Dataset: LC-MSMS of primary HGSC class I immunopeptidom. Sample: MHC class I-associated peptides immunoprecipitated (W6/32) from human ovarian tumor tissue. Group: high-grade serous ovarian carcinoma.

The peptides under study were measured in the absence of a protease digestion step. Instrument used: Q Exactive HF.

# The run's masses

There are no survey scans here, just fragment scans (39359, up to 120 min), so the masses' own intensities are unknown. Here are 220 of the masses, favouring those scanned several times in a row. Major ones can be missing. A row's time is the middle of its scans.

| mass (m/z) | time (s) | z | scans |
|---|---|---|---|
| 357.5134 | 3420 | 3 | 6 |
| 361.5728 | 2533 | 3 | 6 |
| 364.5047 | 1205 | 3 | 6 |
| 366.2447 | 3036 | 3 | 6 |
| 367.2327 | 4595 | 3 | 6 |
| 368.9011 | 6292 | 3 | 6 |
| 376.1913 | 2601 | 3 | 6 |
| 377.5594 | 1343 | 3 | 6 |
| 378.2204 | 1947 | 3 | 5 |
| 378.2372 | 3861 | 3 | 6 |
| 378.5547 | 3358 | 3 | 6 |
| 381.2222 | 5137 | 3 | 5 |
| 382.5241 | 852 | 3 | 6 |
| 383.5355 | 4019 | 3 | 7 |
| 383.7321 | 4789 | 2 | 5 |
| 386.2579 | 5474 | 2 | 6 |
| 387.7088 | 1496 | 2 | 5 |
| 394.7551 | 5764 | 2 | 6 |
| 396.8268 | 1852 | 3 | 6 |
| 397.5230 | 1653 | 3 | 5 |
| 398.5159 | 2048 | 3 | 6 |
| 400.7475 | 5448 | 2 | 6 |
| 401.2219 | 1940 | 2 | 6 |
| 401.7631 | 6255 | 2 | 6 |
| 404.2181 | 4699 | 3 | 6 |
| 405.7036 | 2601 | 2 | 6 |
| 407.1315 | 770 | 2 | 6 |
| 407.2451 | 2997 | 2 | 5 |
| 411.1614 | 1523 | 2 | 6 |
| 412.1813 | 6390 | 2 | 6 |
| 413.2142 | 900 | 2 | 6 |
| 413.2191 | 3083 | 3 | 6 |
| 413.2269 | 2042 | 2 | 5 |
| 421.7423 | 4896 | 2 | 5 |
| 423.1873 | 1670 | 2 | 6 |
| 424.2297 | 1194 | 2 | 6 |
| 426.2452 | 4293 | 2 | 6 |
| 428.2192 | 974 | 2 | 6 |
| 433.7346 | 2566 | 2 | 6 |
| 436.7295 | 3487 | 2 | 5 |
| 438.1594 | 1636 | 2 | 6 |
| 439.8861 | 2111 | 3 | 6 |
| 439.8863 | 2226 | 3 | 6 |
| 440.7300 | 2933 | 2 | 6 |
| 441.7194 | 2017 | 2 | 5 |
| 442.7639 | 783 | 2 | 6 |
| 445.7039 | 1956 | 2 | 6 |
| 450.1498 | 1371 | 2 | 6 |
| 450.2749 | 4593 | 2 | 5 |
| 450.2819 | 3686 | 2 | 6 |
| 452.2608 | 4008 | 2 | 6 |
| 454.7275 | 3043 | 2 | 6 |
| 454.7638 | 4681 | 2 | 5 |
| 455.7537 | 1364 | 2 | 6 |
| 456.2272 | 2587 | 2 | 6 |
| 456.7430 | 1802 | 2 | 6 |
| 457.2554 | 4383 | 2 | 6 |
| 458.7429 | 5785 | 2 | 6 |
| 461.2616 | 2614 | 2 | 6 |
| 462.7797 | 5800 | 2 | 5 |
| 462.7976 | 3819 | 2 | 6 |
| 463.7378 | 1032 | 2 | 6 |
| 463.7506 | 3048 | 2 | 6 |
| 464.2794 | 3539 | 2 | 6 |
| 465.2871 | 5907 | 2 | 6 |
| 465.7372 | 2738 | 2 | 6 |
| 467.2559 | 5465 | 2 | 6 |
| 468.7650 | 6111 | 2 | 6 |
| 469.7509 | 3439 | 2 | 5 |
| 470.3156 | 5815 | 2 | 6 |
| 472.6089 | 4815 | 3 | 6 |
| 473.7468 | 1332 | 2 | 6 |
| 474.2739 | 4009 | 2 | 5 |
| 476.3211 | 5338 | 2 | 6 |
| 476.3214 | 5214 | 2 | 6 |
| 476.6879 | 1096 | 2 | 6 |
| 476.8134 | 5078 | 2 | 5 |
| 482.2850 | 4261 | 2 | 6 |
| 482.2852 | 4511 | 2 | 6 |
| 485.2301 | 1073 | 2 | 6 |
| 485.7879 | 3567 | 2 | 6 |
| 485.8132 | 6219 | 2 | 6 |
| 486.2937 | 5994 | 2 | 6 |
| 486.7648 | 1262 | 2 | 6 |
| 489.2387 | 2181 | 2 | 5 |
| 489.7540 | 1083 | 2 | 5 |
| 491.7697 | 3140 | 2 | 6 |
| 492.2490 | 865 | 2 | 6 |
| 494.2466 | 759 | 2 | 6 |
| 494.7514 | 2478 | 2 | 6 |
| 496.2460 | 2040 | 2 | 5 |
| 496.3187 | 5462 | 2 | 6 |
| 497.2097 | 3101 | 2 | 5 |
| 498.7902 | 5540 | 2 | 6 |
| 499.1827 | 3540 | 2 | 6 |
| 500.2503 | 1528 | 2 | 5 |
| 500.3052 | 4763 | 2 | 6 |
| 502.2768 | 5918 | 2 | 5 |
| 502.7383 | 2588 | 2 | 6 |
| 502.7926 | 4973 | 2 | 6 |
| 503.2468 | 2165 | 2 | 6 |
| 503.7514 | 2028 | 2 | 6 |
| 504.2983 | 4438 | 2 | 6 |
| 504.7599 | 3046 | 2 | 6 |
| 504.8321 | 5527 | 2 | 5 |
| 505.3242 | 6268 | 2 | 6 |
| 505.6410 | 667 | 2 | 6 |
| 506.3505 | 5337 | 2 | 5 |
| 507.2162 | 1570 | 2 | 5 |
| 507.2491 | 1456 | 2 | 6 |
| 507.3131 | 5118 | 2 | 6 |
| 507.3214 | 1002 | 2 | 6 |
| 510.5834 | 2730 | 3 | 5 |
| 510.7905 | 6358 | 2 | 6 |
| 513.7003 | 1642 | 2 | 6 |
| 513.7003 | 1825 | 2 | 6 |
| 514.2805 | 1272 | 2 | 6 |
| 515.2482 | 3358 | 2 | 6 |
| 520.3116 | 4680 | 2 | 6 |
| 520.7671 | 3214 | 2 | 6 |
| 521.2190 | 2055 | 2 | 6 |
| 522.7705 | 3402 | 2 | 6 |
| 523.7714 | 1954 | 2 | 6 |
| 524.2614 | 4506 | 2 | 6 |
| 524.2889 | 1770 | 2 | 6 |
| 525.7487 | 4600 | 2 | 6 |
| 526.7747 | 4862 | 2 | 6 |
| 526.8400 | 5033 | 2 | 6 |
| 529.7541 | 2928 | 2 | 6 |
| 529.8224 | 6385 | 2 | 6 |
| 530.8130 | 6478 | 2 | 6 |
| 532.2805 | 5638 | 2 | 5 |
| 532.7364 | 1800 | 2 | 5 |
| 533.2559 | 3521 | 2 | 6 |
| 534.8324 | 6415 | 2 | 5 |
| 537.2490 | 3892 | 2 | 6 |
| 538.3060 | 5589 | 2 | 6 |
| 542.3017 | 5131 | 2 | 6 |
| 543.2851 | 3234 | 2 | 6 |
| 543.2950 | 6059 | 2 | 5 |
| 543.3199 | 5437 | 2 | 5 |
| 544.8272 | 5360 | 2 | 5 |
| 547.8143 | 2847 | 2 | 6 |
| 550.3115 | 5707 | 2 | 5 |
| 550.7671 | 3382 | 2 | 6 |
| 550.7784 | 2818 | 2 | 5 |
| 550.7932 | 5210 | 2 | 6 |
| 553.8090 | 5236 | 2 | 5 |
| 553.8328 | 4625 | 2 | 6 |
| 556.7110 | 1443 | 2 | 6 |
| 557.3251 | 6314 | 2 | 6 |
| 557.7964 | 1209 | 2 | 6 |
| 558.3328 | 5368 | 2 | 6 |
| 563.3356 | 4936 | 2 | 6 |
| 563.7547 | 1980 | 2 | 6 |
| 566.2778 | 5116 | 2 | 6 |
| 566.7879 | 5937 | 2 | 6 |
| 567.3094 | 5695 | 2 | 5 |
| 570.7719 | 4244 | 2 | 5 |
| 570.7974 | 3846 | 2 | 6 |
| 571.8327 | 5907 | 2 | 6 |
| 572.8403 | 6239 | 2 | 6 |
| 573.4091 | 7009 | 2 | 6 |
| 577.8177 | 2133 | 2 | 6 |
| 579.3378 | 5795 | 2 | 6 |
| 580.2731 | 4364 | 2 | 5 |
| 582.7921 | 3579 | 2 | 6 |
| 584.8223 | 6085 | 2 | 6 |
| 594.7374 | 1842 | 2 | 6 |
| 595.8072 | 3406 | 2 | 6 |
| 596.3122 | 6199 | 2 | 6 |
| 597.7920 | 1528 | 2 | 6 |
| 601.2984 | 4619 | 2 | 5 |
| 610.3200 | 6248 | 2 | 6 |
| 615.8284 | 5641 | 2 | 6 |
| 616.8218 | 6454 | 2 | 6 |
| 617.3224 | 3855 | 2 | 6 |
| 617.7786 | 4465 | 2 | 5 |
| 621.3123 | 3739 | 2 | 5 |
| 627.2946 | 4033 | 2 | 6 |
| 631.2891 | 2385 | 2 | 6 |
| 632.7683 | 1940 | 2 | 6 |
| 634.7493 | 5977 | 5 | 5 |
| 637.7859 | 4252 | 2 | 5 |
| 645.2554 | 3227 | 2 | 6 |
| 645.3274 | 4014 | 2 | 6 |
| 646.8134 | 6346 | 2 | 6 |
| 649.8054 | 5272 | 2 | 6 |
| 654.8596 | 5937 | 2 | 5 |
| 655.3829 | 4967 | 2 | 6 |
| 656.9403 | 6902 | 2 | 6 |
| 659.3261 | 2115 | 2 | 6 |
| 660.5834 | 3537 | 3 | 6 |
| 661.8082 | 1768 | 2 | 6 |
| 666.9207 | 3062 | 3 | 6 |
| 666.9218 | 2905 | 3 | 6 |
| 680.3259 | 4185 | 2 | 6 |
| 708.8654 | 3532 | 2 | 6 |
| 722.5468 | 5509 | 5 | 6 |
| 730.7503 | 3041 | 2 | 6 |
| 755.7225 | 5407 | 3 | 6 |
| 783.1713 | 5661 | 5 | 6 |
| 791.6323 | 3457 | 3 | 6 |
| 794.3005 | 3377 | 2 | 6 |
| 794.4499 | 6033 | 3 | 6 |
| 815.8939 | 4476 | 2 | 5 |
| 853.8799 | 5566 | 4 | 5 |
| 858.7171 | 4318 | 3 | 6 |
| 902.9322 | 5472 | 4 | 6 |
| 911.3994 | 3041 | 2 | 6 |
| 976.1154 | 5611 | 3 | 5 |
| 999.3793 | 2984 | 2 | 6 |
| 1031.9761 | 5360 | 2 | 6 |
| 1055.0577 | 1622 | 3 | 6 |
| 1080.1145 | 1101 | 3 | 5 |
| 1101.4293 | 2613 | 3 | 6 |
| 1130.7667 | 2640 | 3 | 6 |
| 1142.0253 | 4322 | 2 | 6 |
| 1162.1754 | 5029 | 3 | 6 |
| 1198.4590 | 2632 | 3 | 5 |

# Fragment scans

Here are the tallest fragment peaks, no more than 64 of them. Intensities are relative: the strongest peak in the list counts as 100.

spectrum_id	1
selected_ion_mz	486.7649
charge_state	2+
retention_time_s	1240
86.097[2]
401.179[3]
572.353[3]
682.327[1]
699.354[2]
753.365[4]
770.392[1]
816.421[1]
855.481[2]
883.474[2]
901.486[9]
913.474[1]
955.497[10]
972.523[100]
Shortlist:
1. REDAARAIA, probability 90%
Annotation:
* 972.523 = prec
* 753.365 = b7-NH3
* 572.353 = y6
* 401.179 = b3
* 883.474 = b8
* 699.354 = b6
* 855.481 = a8
* 86.097 = Imm-L/I
* 682.327 = b6-NH3
* 770.392 = b7
* 816.421 = y8

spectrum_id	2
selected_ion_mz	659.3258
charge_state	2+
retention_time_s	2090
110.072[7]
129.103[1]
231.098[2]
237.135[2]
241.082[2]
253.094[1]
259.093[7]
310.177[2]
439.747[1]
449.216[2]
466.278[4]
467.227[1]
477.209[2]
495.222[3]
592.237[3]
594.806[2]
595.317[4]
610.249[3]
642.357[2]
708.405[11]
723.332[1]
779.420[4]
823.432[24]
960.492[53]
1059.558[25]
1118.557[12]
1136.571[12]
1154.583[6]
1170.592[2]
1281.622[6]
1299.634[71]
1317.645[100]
Shortlist:
1. EEVHDLERKY, probability 99%
Annotation:
* 1317.645 = prec
* 960.492 = y7
* 1059.558 = y8
* 823.432 = y6
* 1118.557 = b9-H2O
* 1136.571 = b9
* 708.405 = y5
* 110.072 = Imm-H
* 259.093 = b2
* 466.278 = y3
* 595.317 = y4
* 592.237 = b5-H2O
* 495.222 = b4
* 610.249 = b5
* 231.098 = a2
* 477.209 = b4-H2O
* 1170.592 = y9-H2O
* 310.177 = y2
* 241.082 = b2-H2O
* 237.135 = internal-VH
* 594.806 = y9++
* 253.094 = internal-HD
* 467.227 = a4
* 723.332 = b6

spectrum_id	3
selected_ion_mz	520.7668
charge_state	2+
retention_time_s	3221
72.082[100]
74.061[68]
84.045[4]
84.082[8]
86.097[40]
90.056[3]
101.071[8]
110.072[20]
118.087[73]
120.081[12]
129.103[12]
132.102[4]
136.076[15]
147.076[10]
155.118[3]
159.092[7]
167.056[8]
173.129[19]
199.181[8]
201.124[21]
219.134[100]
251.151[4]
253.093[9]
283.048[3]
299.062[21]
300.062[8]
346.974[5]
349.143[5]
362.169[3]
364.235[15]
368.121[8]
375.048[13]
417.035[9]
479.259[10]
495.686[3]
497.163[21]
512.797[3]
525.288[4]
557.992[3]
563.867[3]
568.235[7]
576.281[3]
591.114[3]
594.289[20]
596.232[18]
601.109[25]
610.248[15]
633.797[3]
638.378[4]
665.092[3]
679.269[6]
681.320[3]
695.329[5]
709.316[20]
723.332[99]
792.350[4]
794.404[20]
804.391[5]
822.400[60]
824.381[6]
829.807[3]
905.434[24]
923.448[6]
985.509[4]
Shortlist:
1. ILHDDEVTV, probability 99%
Annotation:
* 219.134 = y2
* 72.082 = Imm-V
* 723.332 = b6
* 118.087 = y1
* 74.061 = Imm-T
* 822.400 = b7
* 86.097 = Imm-L/I
* 905.434 = b8-H2O
* 497.163 = internal-HDDE
* 201.124 = y2-H2O
* 110.072 = Imm-H
* 794.404 = a7
* 594.289 = b5
* 364.235 = b3
* 479.259 = b4
* 253.093 = internal-HD
* 368.121 = internal-HDD
* 199.181 = a2
* 923.448 = b8
* 804.391 = b7-H2O
* 251.151 = internal-LH
* 84.045 = Imm-E-H2O
* 362.169 = b6++
* 576.281 = b5-H2O

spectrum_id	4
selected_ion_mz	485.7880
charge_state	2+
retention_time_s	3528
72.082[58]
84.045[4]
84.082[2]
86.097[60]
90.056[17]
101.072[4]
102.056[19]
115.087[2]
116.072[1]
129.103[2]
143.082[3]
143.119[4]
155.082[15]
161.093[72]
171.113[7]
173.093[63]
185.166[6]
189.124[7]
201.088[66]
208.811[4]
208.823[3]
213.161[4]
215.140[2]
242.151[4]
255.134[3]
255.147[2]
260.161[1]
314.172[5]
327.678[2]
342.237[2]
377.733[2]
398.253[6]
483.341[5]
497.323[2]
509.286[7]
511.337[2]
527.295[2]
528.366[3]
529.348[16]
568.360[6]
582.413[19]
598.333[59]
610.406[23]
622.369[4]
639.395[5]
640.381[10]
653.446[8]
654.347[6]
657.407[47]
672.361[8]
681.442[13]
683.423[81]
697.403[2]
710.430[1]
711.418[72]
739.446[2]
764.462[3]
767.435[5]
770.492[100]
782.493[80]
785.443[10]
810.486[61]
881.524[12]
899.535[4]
Shortlist:
1. AELQRLVAA, probability 99%
Annotation:
* 770.492 = y7
* 683.423 = a6
* 782.493 = a7
* 711.418 = b6
* 161.093 = y2
* 201.088 = b2
* 173.093 = a2
* 810.486 = b7
* 86.097 = Imm-L/I
* 598.333 = b5
* 72.082 = Imm-V
* 657.407 = y6
* 102.056 = Imm-E
* 90.056 = y1
* 529.348 = y5
* 881.524 = b8
* 640.381 = y6-NH3
* 171.113 = internal-VA
* 185.166 = internal-LV-CO
* 398.253 = internal-LQR
* 314.172 = b3
* 213.161 = internal-LV
* 101.072 = Imm-Q
* 84.045 = Imm-E-H2O
* 899.535 = y8
* 242.151 = y3-H2O
* 143.119 = internal-VA-CO
* 143.082 = y2-H2O
* 511.337 = internal-LQRL
* 527.295 = internal-ELQR
* 497.323 = internal-QRLV
* 260.161 = y3

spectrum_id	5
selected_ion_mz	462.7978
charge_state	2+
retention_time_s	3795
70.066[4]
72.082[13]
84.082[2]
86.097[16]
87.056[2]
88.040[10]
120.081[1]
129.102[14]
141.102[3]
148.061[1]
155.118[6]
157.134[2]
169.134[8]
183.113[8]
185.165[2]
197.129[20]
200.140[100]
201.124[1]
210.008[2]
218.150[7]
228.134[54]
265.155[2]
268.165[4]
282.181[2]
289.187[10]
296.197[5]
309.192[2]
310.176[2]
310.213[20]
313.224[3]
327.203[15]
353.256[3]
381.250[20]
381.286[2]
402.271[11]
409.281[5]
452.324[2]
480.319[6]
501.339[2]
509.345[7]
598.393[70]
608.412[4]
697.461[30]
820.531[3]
Shortlist:
1. NIVPVIAKA, probability 99%
Annotation:
* 200.140 = a2
* 598.393 = y6
* 228.134 = b2
* 697.461 = y7
* 381.250 = internal-PVIA
* 310.213 = internal-IVP
* 197.129 = internal-VP
* 86.097 = Imm-L/I
* 327.203 = b3
* 72.082 = Imm-V
* 402.271 = y4
* 289.187 = y3
* 169.134 = internal-VP-CO
* 509.345 = internal-PVIAK
* 218.150 = y2
* 296.197 = internal-VPV
* 409.281 = internal-IVPV
* 70.066 = Imm-P
* 313.224 = internal-IAK
* 501.339 = y5
* 87.056 = a1
* 309.192 = b3-H2O
* 310.176 = b3-NH3
* 84.082 = Imm-K-NH3
* 201.124 = y2-NH3

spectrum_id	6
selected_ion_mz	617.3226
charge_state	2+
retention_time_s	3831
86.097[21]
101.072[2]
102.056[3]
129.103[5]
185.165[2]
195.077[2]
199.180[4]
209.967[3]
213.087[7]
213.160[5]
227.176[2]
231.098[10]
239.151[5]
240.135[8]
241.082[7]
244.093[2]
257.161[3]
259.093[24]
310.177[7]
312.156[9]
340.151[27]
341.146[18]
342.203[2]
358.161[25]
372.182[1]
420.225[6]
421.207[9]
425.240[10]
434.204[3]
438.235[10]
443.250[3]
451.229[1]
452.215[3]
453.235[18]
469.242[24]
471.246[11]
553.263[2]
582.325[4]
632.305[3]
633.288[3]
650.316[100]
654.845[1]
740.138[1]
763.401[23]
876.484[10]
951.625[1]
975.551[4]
Shortlist:
1. EEVLIPDQKY, probability 99%
Annotation:
* 650.316 = y5
* 340.151 = b3-H2O
* 358.161 = b3
* 259.093 = b2
* 469.242 = internal-PDQK
* 763.401 = y6
* 86.097 = Imm-L/I
* 453.235 = b4-H2O
* 341.146 = internal-PDQ
* 471.246 = b4
* 438.235 = y3
* 231.098 = a2
* 876.484 = y7
* 421.207 = y3-NH3
* 241.082 = b2-H2O
* 310.177 = y2
* 213.087 = internal-PD
* 420.225 = y3-H2O
* 213.160 = internal-VL
* 975.551 = y8
* 199.180 = internal-LI-CO
* 632.305 = y5-H2O
* 257.161 = internal-QK
* 633.288 = y5-NH3
* 443.250 = a4
* 102.056 = a1
* 342.203 = internal-EVL
* 244.093 = internal-DQ
* 185.165 = internal-VL-CO
* 101.072 = Imm-Q
* 227.176 = internal-LI
* 553.263 = y4

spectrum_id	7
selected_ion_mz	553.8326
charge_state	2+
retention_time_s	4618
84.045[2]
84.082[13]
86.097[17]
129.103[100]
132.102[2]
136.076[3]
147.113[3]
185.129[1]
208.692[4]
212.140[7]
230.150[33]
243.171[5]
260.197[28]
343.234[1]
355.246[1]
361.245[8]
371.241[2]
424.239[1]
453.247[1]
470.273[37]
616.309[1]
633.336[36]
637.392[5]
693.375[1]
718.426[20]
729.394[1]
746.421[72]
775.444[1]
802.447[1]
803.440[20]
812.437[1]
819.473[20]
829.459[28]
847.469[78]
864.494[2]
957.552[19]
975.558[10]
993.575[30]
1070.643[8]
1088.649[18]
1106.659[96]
Shortlist:
1. RVVDYLTKL, probability 99%
Annotation:
* 1106.659 = prec
* 847.469 = b7
* 746.421 = b6
* 470.273 = b4
* 633.336 = b5
* 230.150 = internal-TK
* 260.197 = y2
* 829.459 = b7-H2O
* 819.473 = a7
* 718.426 = a6
* 957.552 = b8-H2O
* 86.097 = Imm-L/I
* 84.082 = Imm-K-NH3
* 975.558 = b8
* 361.245 = y3
* 212.140 = internal-TK-H2O
* 637.392 = y5
* 243.171 = y2-NH3
* 136.076 = Imm-Y
* 132.102 = y1
* 453.247 = b4-NH3
* 424.239 = b7++
* 729.394 = b6-NH3
* 616.309 = b5-NH3
* 355.246 = b3
* 343.234 = y3-H2O

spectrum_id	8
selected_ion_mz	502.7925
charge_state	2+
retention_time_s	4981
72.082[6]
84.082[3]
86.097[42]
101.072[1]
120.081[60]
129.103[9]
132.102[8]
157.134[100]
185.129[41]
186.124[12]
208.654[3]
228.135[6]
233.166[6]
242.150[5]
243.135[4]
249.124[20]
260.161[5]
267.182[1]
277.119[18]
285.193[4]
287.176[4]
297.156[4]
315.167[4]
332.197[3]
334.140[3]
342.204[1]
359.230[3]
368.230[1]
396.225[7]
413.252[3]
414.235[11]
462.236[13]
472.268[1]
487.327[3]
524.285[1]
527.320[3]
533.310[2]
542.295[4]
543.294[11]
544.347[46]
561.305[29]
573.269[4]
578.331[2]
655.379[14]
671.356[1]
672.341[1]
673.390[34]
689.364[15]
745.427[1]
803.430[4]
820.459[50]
Shortlist:
1. ALFEGKVQL, probability 99%
Annotation:
* 157.134 = a2
* 120.081 = Imm-F
* 820.459 = y7
* 544.347 = y5
* 86.097 = Imm-L/I
* 185.129 = b2
* 673.390 = y6
* 249.124 = internal-FE-CO
* 277.119 = internal-FE
* 655.379 = y6-H2O
* 462.236 = internal-FEGK
* 186.124 = internal-GK
* 414.235 = internal-EGKV
* 132.102 = y1
* 72.082 = Imm-V
* 228.135 = internal-VQ
* 242.150 = y2-H2O
* 260.161 = y2
* 315.167 = b6-NH3++
* 243.135 = y2-NH3
* 285.193 = internal-GKV
* 803.430 = y7-NH3
* 359.230 = y3
* 527.320 = y5-NH3
* 332.197 = b3
* 487.327 = y4
* 413.252 = internal-GKVQ
* 84.082 = Imm-K-NH3
* 334.140 = internal-FEG
* 101.072 = Imm-Q
* 745.427 = b7
* 342.204 = y3-NH3

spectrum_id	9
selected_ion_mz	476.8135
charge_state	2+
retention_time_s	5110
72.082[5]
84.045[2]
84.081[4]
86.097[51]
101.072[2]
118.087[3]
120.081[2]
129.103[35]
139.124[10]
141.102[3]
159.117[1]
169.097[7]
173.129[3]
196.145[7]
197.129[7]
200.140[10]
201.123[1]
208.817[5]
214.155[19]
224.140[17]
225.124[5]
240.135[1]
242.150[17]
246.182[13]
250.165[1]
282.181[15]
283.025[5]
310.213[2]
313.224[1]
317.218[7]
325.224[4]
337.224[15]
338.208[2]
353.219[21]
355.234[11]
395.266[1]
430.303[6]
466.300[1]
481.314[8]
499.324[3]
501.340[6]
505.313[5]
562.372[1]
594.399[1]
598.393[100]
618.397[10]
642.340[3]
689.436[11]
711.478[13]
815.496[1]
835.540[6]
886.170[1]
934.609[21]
Shortlist:
1. QLIPALAKV, probability 99%
Annotation:
* 598.393 = y6
* 86.097 = Imm-L/I
* 353.219 = internal-PALA
* 214.155 = a2
* 242.150 = b2
* 224.140 = b2-H2O
* 282.181 = internal-IPA
* 337.224 = b3-H2O
* 711.478 = y7
* 246.182 = y2
* 689.436 = b7-H2O
* 355.234 = b3
* 618.397 = b6-H2O
* 200.140 = internal-AK
* 481.314 = internal-PALAK
* 317.218 = y3
* 169.097 = internal-PA
* 835.540 = b8
* 430.303 = y4
* 501.340 = y5
* 505.313 = b5-H2O
* 72.082 = Imm-V
* 225.124 = b2-NH3
* 84.081 = Imm-K-NH3
* 118.087 = y1
* 141.102 = internal-PA-CO
* 101.072 = a1
* 338.208 = b3-NH3
* 84.045 = Imm-Q-NH3
* 313.224 = internal-LAK
* 395.266 = internal-LIPA

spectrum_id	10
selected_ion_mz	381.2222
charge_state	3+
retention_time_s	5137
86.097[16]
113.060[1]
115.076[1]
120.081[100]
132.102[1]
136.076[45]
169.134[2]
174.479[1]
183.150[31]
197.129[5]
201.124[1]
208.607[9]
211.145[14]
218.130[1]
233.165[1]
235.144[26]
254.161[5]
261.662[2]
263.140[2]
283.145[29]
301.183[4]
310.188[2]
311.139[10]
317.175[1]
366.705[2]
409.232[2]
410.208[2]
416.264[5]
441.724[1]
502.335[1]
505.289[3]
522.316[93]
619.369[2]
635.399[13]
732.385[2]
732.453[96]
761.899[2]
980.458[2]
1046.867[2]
Shortlist:
1. FYVPLPRHL, probability 99%
Annotation:
* 120.081 = Imm-F
* 732.453 = y6
* 522.316 = y4
* 136.076 = Imm-Y
* 183.150 = internal-PL-CO
* 283.145 = a2
* 235.144 = internal-YV-CO
* 86.097 = Imm-L/I
* 211.145 = internal-PL
* 635.399 = y5
* 311.139 = b2
* 254.161 = internal-PR
* 197.129 = internal-VP
* 416.264 = y7++
* 505.289 = y4-NH3
* 263.140 = internal-YV
* 410.208 = b3
* 169.134 = internal-VP-CO
* 261.662 = y4++
* 132.102 = y1

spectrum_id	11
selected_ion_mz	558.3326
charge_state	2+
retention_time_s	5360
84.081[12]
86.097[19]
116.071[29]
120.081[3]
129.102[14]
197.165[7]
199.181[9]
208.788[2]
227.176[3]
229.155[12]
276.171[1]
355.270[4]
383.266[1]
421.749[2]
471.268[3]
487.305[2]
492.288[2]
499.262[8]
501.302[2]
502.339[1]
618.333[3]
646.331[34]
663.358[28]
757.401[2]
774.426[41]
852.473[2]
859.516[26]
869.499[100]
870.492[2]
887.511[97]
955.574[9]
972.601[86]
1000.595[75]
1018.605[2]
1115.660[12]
Shortlist:
1. RENVFKLLP, probability 99%
Annotation:
* 869.499 = b7-H2O
* 887.511 = b7
* 972.601 = a8
* 1000.595 = b8
* 774.426 = b6
* 646.331 = b5
* 116.071 = y1
* 859.516 = a7
* 86.097 = Imm-L/I
* 84.081 = Imm-K-NH3
* 229.155 = y2
* 1115.660 = prec
* 199.181 = internal-LL-CO
* 499.262 = b4
* 355.270 = internal-KLL
* 618.333 = a5
* 227.176 = internal-LL
* 120.081 = Imm-F
* 471.268 = a4
* 870.492 = b7-NH3
* 492.288 = b8-NH3++
* 757.401 = b6-NH3
* 276.171 = internal-FK
* 502.339 = internal-FKLL

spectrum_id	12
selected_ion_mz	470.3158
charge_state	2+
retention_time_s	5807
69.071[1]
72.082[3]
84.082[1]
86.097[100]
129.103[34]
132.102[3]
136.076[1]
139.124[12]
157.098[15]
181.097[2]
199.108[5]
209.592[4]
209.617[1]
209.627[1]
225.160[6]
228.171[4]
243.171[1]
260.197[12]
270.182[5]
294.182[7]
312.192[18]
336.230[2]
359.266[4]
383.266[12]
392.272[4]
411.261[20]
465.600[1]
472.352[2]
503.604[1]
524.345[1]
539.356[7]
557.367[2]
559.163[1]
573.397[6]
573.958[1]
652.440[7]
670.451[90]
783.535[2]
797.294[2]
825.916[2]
Shortlist:
1. GVIPTLVKL, probability 99%
Annotation:
* 86.097 = Imm-L/I
* 670.451 = y6
* 129.103 = a2
* 411.261 = internal-VIPT
* 312.192 = internal-IPT
* 157.098 = b2
* 383.266 = y7-H2O++
* 260.197 = y2
* 539.356 = internal-PTLVK
* 294.182 = internal-IPT-H2O
* 652.440 = y6-H2O
* 573.397 = y5
* 199.108 = internal-PT
* 270.182 = b3
* 359.266 = y3
* 392.272 = y7++
* 228.171 = internal-VK
* 72.082 = Imm-V
* 132.102 = y1
* 783.535 = y7
* 181.097 = internal-PT-H2O
* 472.352 = y4
* 84.082 = Imm-K-NH3
* 243.171 = y2-NH3

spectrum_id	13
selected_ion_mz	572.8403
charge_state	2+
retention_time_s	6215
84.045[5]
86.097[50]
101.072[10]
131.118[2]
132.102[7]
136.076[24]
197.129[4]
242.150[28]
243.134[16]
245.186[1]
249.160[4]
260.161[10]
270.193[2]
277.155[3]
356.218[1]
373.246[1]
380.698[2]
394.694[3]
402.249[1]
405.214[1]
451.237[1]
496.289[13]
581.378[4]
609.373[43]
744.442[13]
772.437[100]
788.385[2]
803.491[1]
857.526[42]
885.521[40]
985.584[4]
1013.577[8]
Shortlist:
1. RLPEIYIQL, probability 99%
Annotation:
* 772.437 = b6
* 86.097 = Imm-L/I
* 609.373 = b5
* 857.526 = a7
* 885.521 = b7
* 242.150 = y2-H2O
* 136.076 = Imm-Y
* 243.134 = y2-NH3
* 744.442 = a6
* 496.289 = b4
* 260.161 = y2
* 101.072 = Imm-Q
* 1013.577 = b8
* 132.102 = y1
* 84.045 = Imm-E-H2O
* 249.160 = internal-IY-CO
* 581.378 = a5
* 985.584 = a8
* 277.155 = internal-IY
* 270.193 = b2
* 356.218 = y3-NH3
* 405.214 = internal-YIQ
* 373.246 = y3

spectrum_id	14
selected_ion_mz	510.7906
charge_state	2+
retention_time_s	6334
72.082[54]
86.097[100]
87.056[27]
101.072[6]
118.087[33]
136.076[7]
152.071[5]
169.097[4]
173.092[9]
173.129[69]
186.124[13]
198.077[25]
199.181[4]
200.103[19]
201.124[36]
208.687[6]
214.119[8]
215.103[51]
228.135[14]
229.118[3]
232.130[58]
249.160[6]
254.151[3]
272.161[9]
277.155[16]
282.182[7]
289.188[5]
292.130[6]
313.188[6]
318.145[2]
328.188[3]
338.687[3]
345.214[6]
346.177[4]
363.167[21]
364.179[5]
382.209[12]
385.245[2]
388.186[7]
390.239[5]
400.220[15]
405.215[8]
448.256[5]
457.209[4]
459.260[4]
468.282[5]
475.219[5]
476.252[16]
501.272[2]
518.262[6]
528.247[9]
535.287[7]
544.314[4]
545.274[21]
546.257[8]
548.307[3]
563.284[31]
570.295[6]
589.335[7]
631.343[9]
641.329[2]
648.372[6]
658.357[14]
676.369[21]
Shortlist:
1. SLAQYLINV, probability 99%
Annotation:
* 86.097 = Imm-L/I
* 173.129 = a2
* 232.130 = y2
* 72.082 = Imm-V
* 215.103 = y2-NH3
* 201.124 = b2
* 118.087 = y1
* 563.284 = b5
* 87.056 = Imm-N
* 363.167 = internal-AQY
* 676.369 = b6
* 545.274 = b5-H2O
* 200.103 = internal-AQ
* 476.252 = internal-LAQY
* 277.155 = internal-YL
* 400.220 = b4
* 658.357 = b6-H2O
* 228.135 = internal-IN
* 382.209 = b4-H2O
* 272.161 = b3
* 214.119 = y2-H2O
* 405.215 = internal-QYL
* 546.257 = b5-NH3
* 136.076 = Imm-Y
* 535.287 = a5
* 313.188 = internal-LAQ
* 101.072 = Imm-Q
* 249.160 = internal-YL-CO
* 292.130 = internal-QY
* 345.214 = y3
* 648.372 = a6
* 390.239 = internal-YLI
* 328.188 = y3-NH3
* 254.151 = b3-H2O

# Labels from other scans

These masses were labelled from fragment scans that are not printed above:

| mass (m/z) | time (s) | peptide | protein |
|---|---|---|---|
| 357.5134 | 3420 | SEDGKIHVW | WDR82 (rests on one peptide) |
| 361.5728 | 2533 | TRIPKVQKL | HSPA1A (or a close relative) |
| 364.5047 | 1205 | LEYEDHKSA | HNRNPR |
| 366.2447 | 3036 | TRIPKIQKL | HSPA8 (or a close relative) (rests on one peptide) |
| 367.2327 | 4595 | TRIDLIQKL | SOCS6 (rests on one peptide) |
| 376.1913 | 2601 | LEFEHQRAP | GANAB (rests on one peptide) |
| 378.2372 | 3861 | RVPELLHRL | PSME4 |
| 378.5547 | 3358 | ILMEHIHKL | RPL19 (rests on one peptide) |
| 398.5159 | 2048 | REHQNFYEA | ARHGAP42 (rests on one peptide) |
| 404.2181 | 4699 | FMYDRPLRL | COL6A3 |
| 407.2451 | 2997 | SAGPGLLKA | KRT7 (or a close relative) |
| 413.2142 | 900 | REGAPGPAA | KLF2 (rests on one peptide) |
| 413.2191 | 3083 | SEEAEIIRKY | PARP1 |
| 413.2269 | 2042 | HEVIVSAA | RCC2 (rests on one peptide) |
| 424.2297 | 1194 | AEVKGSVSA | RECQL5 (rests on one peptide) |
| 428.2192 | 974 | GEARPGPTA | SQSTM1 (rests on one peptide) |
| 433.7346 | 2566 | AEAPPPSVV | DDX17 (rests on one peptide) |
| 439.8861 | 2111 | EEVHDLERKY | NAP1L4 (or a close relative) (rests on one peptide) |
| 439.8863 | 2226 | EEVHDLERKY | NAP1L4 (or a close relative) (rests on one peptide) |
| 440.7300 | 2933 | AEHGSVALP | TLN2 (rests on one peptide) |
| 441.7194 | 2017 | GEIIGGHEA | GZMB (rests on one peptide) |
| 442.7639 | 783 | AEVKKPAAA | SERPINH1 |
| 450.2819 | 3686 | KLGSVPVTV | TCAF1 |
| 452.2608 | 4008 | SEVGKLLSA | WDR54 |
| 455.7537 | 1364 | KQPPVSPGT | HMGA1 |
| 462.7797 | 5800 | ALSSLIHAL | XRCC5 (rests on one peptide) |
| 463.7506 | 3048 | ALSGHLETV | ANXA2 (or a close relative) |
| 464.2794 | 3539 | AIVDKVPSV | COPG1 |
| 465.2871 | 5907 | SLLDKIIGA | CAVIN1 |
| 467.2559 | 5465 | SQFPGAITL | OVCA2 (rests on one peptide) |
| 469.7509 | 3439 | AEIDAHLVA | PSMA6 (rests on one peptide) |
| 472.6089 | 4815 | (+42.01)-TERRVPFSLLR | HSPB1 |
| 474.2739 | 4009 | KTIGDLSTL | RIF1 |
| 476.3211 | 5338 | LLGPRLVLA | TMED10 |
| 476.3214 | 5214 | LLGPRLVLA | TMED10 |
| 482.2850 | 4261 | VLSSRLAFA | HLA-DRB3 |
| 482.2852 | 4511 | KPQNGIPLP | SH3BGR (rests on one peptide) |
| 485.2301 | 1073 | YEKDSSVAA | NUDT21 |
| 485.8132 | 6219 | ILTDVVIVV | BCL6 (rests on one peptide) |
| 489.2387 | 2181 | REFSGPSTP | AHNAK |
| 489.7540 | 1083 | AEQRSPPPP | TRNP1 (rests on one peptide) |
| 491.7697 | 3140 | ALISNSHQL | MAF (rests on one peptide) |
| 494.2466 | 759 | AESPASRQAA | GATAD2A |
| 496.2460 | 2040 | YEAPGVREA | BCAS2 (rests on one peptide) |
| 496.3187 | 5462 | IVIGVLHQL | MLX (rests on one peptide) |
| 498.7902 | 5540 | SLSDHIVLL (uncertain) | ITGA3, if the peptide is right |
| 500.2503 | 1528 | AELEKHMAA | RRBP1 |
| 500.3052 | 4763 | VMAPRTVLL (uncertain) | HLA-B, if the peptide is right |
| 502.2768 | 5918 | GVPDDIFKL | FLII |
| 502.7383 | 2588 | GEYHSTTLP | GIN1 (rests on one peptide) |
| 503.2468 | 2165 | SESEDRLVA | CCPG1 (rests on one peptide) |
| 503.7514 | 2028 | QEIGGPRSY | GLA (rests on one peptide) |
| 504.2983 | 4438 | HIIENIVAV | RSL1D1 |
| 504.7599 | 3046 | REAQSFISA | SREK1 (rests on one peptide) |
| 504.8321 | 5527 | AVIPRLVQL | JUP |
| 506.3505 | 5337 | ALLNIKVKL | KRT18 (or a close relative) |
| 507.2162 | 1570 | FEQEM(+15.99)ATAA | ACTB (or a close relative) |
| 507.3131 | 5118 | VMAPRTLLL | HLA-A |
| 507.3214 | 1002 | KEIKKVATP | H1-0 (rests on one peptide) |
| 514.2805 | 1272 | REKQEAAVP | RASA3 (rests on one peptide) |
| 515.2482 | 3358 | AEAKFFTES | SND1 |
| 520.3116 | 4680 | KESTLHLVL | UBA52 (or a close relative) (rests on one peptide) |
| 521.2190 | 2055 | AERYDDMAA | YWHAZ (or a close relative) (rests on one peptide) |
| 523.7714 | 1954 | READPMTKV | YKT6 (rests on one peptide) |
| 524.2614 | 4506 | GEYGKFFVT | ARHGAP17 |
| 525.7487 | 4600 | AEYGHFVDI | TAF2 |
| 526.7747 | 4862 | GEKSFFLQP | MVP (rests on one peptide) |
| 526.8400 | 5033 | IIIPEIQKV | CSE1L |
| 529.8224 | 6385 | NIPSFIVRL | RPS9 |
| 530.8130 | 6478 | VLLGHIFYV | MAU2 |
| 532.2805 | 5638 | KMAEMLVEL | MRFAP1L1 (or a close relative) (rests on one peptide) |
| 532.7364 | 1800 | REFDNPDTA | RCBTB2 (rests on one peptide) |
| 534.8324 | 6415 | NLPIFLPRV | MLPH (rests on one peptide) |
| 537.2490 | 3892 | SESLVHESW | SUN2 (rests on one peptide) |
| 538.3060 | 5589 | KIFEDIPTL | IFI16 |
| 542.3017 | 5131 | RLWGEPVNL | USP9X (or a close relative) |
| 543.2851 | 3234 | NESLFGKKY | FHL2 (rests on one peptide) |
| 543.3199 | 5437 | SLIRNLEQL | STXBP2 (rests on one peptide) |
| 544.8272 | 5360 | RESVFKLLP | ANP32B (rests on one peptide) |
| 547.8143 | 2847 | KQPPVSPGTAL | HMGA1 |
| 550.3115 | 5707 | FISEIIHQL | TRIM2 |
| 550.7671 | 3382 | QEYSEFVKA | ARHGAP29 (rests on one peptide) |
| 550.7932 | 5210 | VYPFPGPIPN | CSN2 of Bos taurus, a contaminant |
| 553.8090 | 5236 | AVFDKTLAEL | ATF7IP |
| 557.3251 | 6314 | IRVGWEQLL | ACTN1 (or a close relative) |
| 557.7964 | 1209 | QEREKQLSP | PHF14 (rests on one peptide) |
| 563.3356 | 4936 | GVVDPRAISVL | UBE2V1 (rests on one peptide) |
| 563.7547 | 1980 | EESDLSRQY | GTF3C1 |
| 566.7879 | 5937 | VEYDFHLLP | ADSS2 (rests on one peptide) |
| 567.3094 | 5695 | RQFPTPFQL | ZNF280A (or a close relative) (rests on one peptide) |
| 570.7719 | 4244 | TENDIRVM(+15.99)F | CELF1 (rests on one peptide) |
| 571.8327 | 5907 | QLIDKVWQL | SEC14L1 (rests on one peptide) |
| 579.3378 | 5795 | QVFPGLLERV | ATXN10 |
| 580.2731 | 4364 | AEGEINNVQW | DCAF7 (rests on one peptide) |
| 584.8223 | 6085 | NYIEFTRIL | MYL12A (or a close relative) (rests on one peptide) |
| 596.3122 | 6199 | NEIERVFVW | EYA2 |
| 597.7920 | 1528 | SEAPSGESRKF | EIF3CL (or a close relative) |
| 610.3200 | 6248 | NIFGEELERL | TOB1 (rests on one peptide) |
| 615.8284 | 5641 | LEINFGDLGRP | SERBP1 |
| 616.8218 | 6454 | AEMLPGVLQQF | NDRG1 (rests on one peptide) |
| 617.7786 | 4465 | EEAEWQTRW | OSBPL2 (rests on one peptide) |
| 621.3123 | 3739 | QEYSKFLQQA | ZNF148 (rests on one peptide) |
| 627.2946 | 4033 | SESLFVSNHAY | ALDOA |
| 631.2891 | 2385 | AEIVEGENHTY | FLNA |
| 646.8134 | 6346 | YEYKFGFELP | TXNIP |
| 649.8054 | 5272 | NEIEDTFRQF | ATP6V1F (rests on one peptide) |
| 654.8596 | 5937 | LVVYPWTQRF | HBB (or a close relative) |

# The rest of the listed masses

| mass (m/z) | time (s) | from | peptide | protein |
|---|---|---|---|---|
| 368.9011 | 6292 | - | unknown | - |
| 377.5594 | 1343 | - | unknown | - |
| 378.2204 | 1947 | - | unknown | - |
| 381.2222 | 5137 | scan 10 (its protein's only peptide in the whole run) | FYVPLPRHL | TMX4 (rests on one peptide) |
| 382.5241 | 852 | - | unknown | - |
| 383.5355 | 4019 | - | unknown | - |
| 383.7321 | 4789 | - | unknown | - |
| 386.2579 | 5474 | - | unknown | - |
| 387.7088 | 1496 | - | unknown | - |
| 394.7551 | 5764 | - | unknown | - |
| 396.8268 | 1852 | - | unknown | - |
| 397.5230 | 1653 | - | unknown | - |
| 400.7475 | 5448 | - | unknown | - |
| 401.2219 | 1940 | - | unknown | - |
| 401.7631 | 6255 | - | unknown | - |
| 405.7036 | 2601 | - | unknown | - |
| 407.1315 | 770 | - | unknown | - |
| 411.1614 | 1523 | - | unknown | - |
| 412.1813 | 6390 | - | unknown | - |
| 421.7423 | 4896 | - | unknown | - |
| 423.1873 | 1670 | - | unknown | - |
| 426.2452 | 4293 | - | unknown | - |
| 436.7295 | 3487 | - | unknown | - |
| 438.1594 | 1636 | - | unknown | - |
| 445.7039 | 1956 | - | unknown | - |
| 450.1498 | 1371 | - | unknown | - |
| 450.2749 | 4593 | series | probably a PEG-type polymer or detergent, in a series with steps of C2H4O | - |
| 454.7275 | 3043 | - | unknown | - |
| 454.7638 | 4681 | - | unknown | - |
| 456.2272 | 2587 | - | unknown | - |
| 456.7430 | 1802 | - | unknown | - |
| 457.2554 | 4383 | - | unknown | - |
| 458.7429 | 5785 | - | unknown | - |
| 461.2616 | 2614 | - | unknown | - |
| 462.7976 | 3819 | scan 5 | NIVPVIAKA | SEPTIN2 (or a close relative) |
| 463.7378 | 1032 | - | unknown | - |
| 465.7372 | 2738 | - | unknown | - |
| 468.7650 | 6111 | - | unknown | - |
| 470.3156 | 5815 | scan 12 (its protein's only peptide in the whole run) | GVIPTLVKL | RAP1GDS1 (rests on one peptide) |
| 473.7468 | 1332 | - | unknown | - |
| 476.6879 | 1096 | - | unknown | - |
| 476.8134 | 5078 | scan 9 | QLIPALAKV | EYA2 (or a close relative) |
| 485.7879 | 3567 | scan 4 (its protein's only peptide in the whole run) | AELQRLVAA | TIMM8B (rests on one peptide) |
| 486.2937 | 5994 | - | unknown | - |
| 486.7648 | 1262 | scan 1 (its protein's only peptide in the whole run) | REDAARAIA | EIF3G (rests on one peptide) |
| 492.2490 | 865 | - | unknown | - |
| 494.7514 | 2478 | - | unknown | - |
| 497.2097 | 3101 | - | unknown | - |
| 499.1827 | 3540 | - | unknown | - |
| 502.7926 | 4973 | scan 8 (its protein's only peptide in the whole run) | ALFEGKVQL | WDR19 (rests on one peptide) |
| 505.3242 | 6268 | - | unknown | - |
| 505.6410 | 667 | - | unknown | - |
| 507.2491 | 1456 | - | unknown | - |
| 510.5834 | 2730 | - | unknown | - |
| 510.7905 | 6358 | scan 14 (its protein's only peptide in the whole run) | SLAQYLINV | PCBP2 (rests on one peptide) |
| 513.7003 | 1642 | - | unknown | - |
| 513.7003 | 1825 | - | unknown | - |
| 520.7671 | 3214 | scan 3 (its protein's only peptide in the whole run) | ILHDDEVTV | RPLP1 (rests on one peptide) |
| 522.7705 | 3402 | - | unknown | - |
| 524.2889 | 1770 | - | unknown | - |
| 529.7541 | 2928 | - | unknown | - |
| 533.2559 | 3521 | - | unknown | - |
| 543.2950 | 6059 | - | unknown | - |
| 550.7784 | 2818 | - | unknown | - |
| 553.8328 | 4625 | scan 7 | RVVDYLTKL | NT5DC1 |
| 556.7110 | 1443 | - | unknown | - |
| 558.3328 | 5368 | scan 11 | RENVFKLLP | ANP32A |
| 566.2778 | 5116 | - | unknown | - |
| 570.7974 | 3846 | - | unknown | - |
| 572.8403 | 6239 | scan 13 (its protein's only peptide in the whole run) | RLPEIYIQL | EHD4 (rests on one peptide) |
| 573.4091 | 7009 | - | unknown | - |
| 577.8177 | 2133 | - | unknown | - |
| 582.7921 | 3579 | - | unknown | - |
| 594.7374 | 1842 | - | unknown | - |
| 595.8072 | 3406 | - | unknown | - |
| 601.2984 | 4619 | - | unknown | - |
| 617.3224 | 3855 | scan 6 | EEVLIPDQKY | FBXL3 |
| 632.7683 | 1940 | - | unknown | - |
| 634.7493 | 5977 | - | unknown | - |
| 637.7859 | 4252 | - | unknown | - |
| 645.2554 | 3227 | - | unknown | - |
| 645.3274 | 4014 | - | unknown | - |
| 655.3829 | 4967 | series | probably a PEG-type polymer or detergent, in a series with steps of C2H4O | - |
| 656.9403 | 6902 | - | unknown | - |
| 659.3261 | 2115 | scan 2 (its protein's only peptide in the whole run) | EEVHDLERKY | NAP1L4 (or a close relative) (rests on one peptide) |
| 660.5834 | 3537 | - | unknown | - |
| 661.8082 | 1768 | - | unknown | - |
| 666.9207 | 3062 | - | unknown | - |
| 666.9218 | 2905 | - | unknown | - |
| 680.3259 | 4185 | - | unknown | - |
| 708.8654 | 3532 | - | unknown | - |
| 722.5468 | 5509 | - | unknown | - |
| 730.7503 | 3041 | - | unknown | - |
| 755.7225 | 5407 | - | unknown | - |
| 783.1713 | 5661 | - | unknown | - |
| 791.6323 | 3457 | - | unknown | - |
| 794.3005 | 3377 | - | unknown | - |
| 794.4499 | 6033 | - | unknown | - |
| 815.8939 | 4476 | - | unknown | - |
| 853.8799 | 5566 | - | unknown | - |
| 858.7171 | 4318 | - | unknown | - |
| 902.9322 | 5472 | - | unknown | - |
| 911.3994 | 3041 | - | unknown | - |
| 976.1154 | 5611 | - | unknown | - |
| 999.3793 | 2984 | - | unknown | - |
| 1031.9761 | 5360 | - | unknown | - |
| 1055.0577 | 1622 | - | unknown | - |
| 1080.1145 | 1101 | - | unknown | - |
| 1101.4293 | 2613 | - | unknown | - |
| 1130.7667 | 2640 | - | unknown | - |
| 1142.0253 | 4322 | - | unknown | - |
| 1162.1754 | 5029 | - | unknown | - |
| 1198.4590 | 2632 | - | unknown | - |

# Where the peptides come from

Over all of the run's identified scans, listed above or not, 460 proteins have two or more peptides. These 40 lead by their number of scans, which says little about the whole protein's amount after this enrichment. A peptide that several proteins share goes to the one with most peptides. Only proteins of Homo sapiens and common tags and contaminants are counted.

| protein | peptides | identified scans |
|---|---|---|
| Plectin (PLEC, Q15149) | 21 | 39 |
| Talin-1 (TLN1, Q9Y490) | 14 | 35 |
| Vimentin (VIM, P08670) | 10 | 32 |
| Actin, cytoplasmic 1 (ACTB, P60709) (or a close relative) | 8 | 31 |
| Mucin-16 (MUC16, Q8WXI7) | 15 | 28 |
| DNA damage-binding protein 1 (DDB1, Q16531) | 6 | 28 |
| Prelamin-A/C (LMNA, P02545) | 6 | 26 |
| Melanoma-associated antigen D2 (MAGED2, Q9UNF1) | 3 | 26 |
| Fructose-bisphosphate aldolase A (ALDOA, P04075) | 5 | 25 |
| Keratin, type I cytoskeletal 19 (KRT19, P08727) | 11 | 23 |
| Epiplakin (EPPK1, P58107) | 4 | 23 |
| Melanoma-associated antigen D1 (MAGED1, Q9Y5V3) | 2 | 21 |
| Catenin beta-1 (CTNNB1, P35222) | 6 | 20 |
| Nucleolar transcription factor 1 (UBTF, P17480) | 3 | 19 |
| Coatomer subunit alpha (COPA, P53621) | 3 | 19 |
| Spectrin alpha chain, non-erythrocytic 1 (SPTAN1, Q13813) | 10 | 17 |
| Cilia- and flagella-associated protein 298 (CFAP298, P57076) | 3 | 17 |
| Nesprin-2 (SYNE2, Q8WXH0) | 8 | 16 |
| Keratin, type I cytoskeletal 18 (KRT18, P05783) | 6 | 16 |
| Keratin, type II cytoskeletal 7 (KRT7, P08729) | 5 | 16 |
| HLA class II histocompatibility antigen, DR beta 3 chain (HLA-DRB3, P79483) | 2 | 16 |
| Junction plakoglobin (JUP, P14923) | 6 | 15 |
| Caveolae-associated protein 1 (CAVIN1, Q6NZI2) | 3 | 15 |
| Protein unc-93 homolog B1 (UNC93B1, Q9H1C4) | 3 | 15 |
| Ras GTPase-activating-like protein IQGAP1 (IQGAP1, P46940) | 5 | 14 |
| Poly [ADP-ribose] polymerase 1 (PARP1, P09874) | 3 | 14 |
| RNA-binding protein 47 (RBM47, A0AV96) | 3 | 14 |
| Transmembrane emp24 domain-containing protein 10 (TMED10, P49755) | 2 | 14 |
| Microtubule-actin cross-linking factor 1, isoforms 1/2/3/4/5 (MACF1, Q9UPN3) | 6 | 13 |
| HLA class I histocompatibility antigen, B alpha chain (HLA-B, P01889) | 6 | 13 |
| HLA class I histocompatibility antigen, alpha chain E (HLA-E, P13747) | 4 | 13 |
| Ezrin (EZR, P15311) | 2 | 13 |
| Filamin-A (FLNA, P21333) | 6 | 12 |
| Sodium/potassium-transporting ATPase subunit alpha-1 (ATP1A1, P05023) (or a close relative) | 5 | 12 |
| Signal transducer and activator of transcription 1-alpha/beta (STAT1, P42224) | 5 | 12 |
| Heterogeneous nuclear ribonucleoprotein R (HNRNPR, O43390) | 4 | 12 |
| Clathrin heavy chain 1 (CLTC, Q00610) | 3 | 12 |
| Activating transcription factor 7-interacting protein 1 (ATF7IP, Q6VMQ6) | 2 | 12 |
| HLA class I histocompatibility antigen, A alpha chain (HLA-A, P04439) | 2 | 12 |
| Myosin-9 (MYH9, P35579) | 7 | 11 |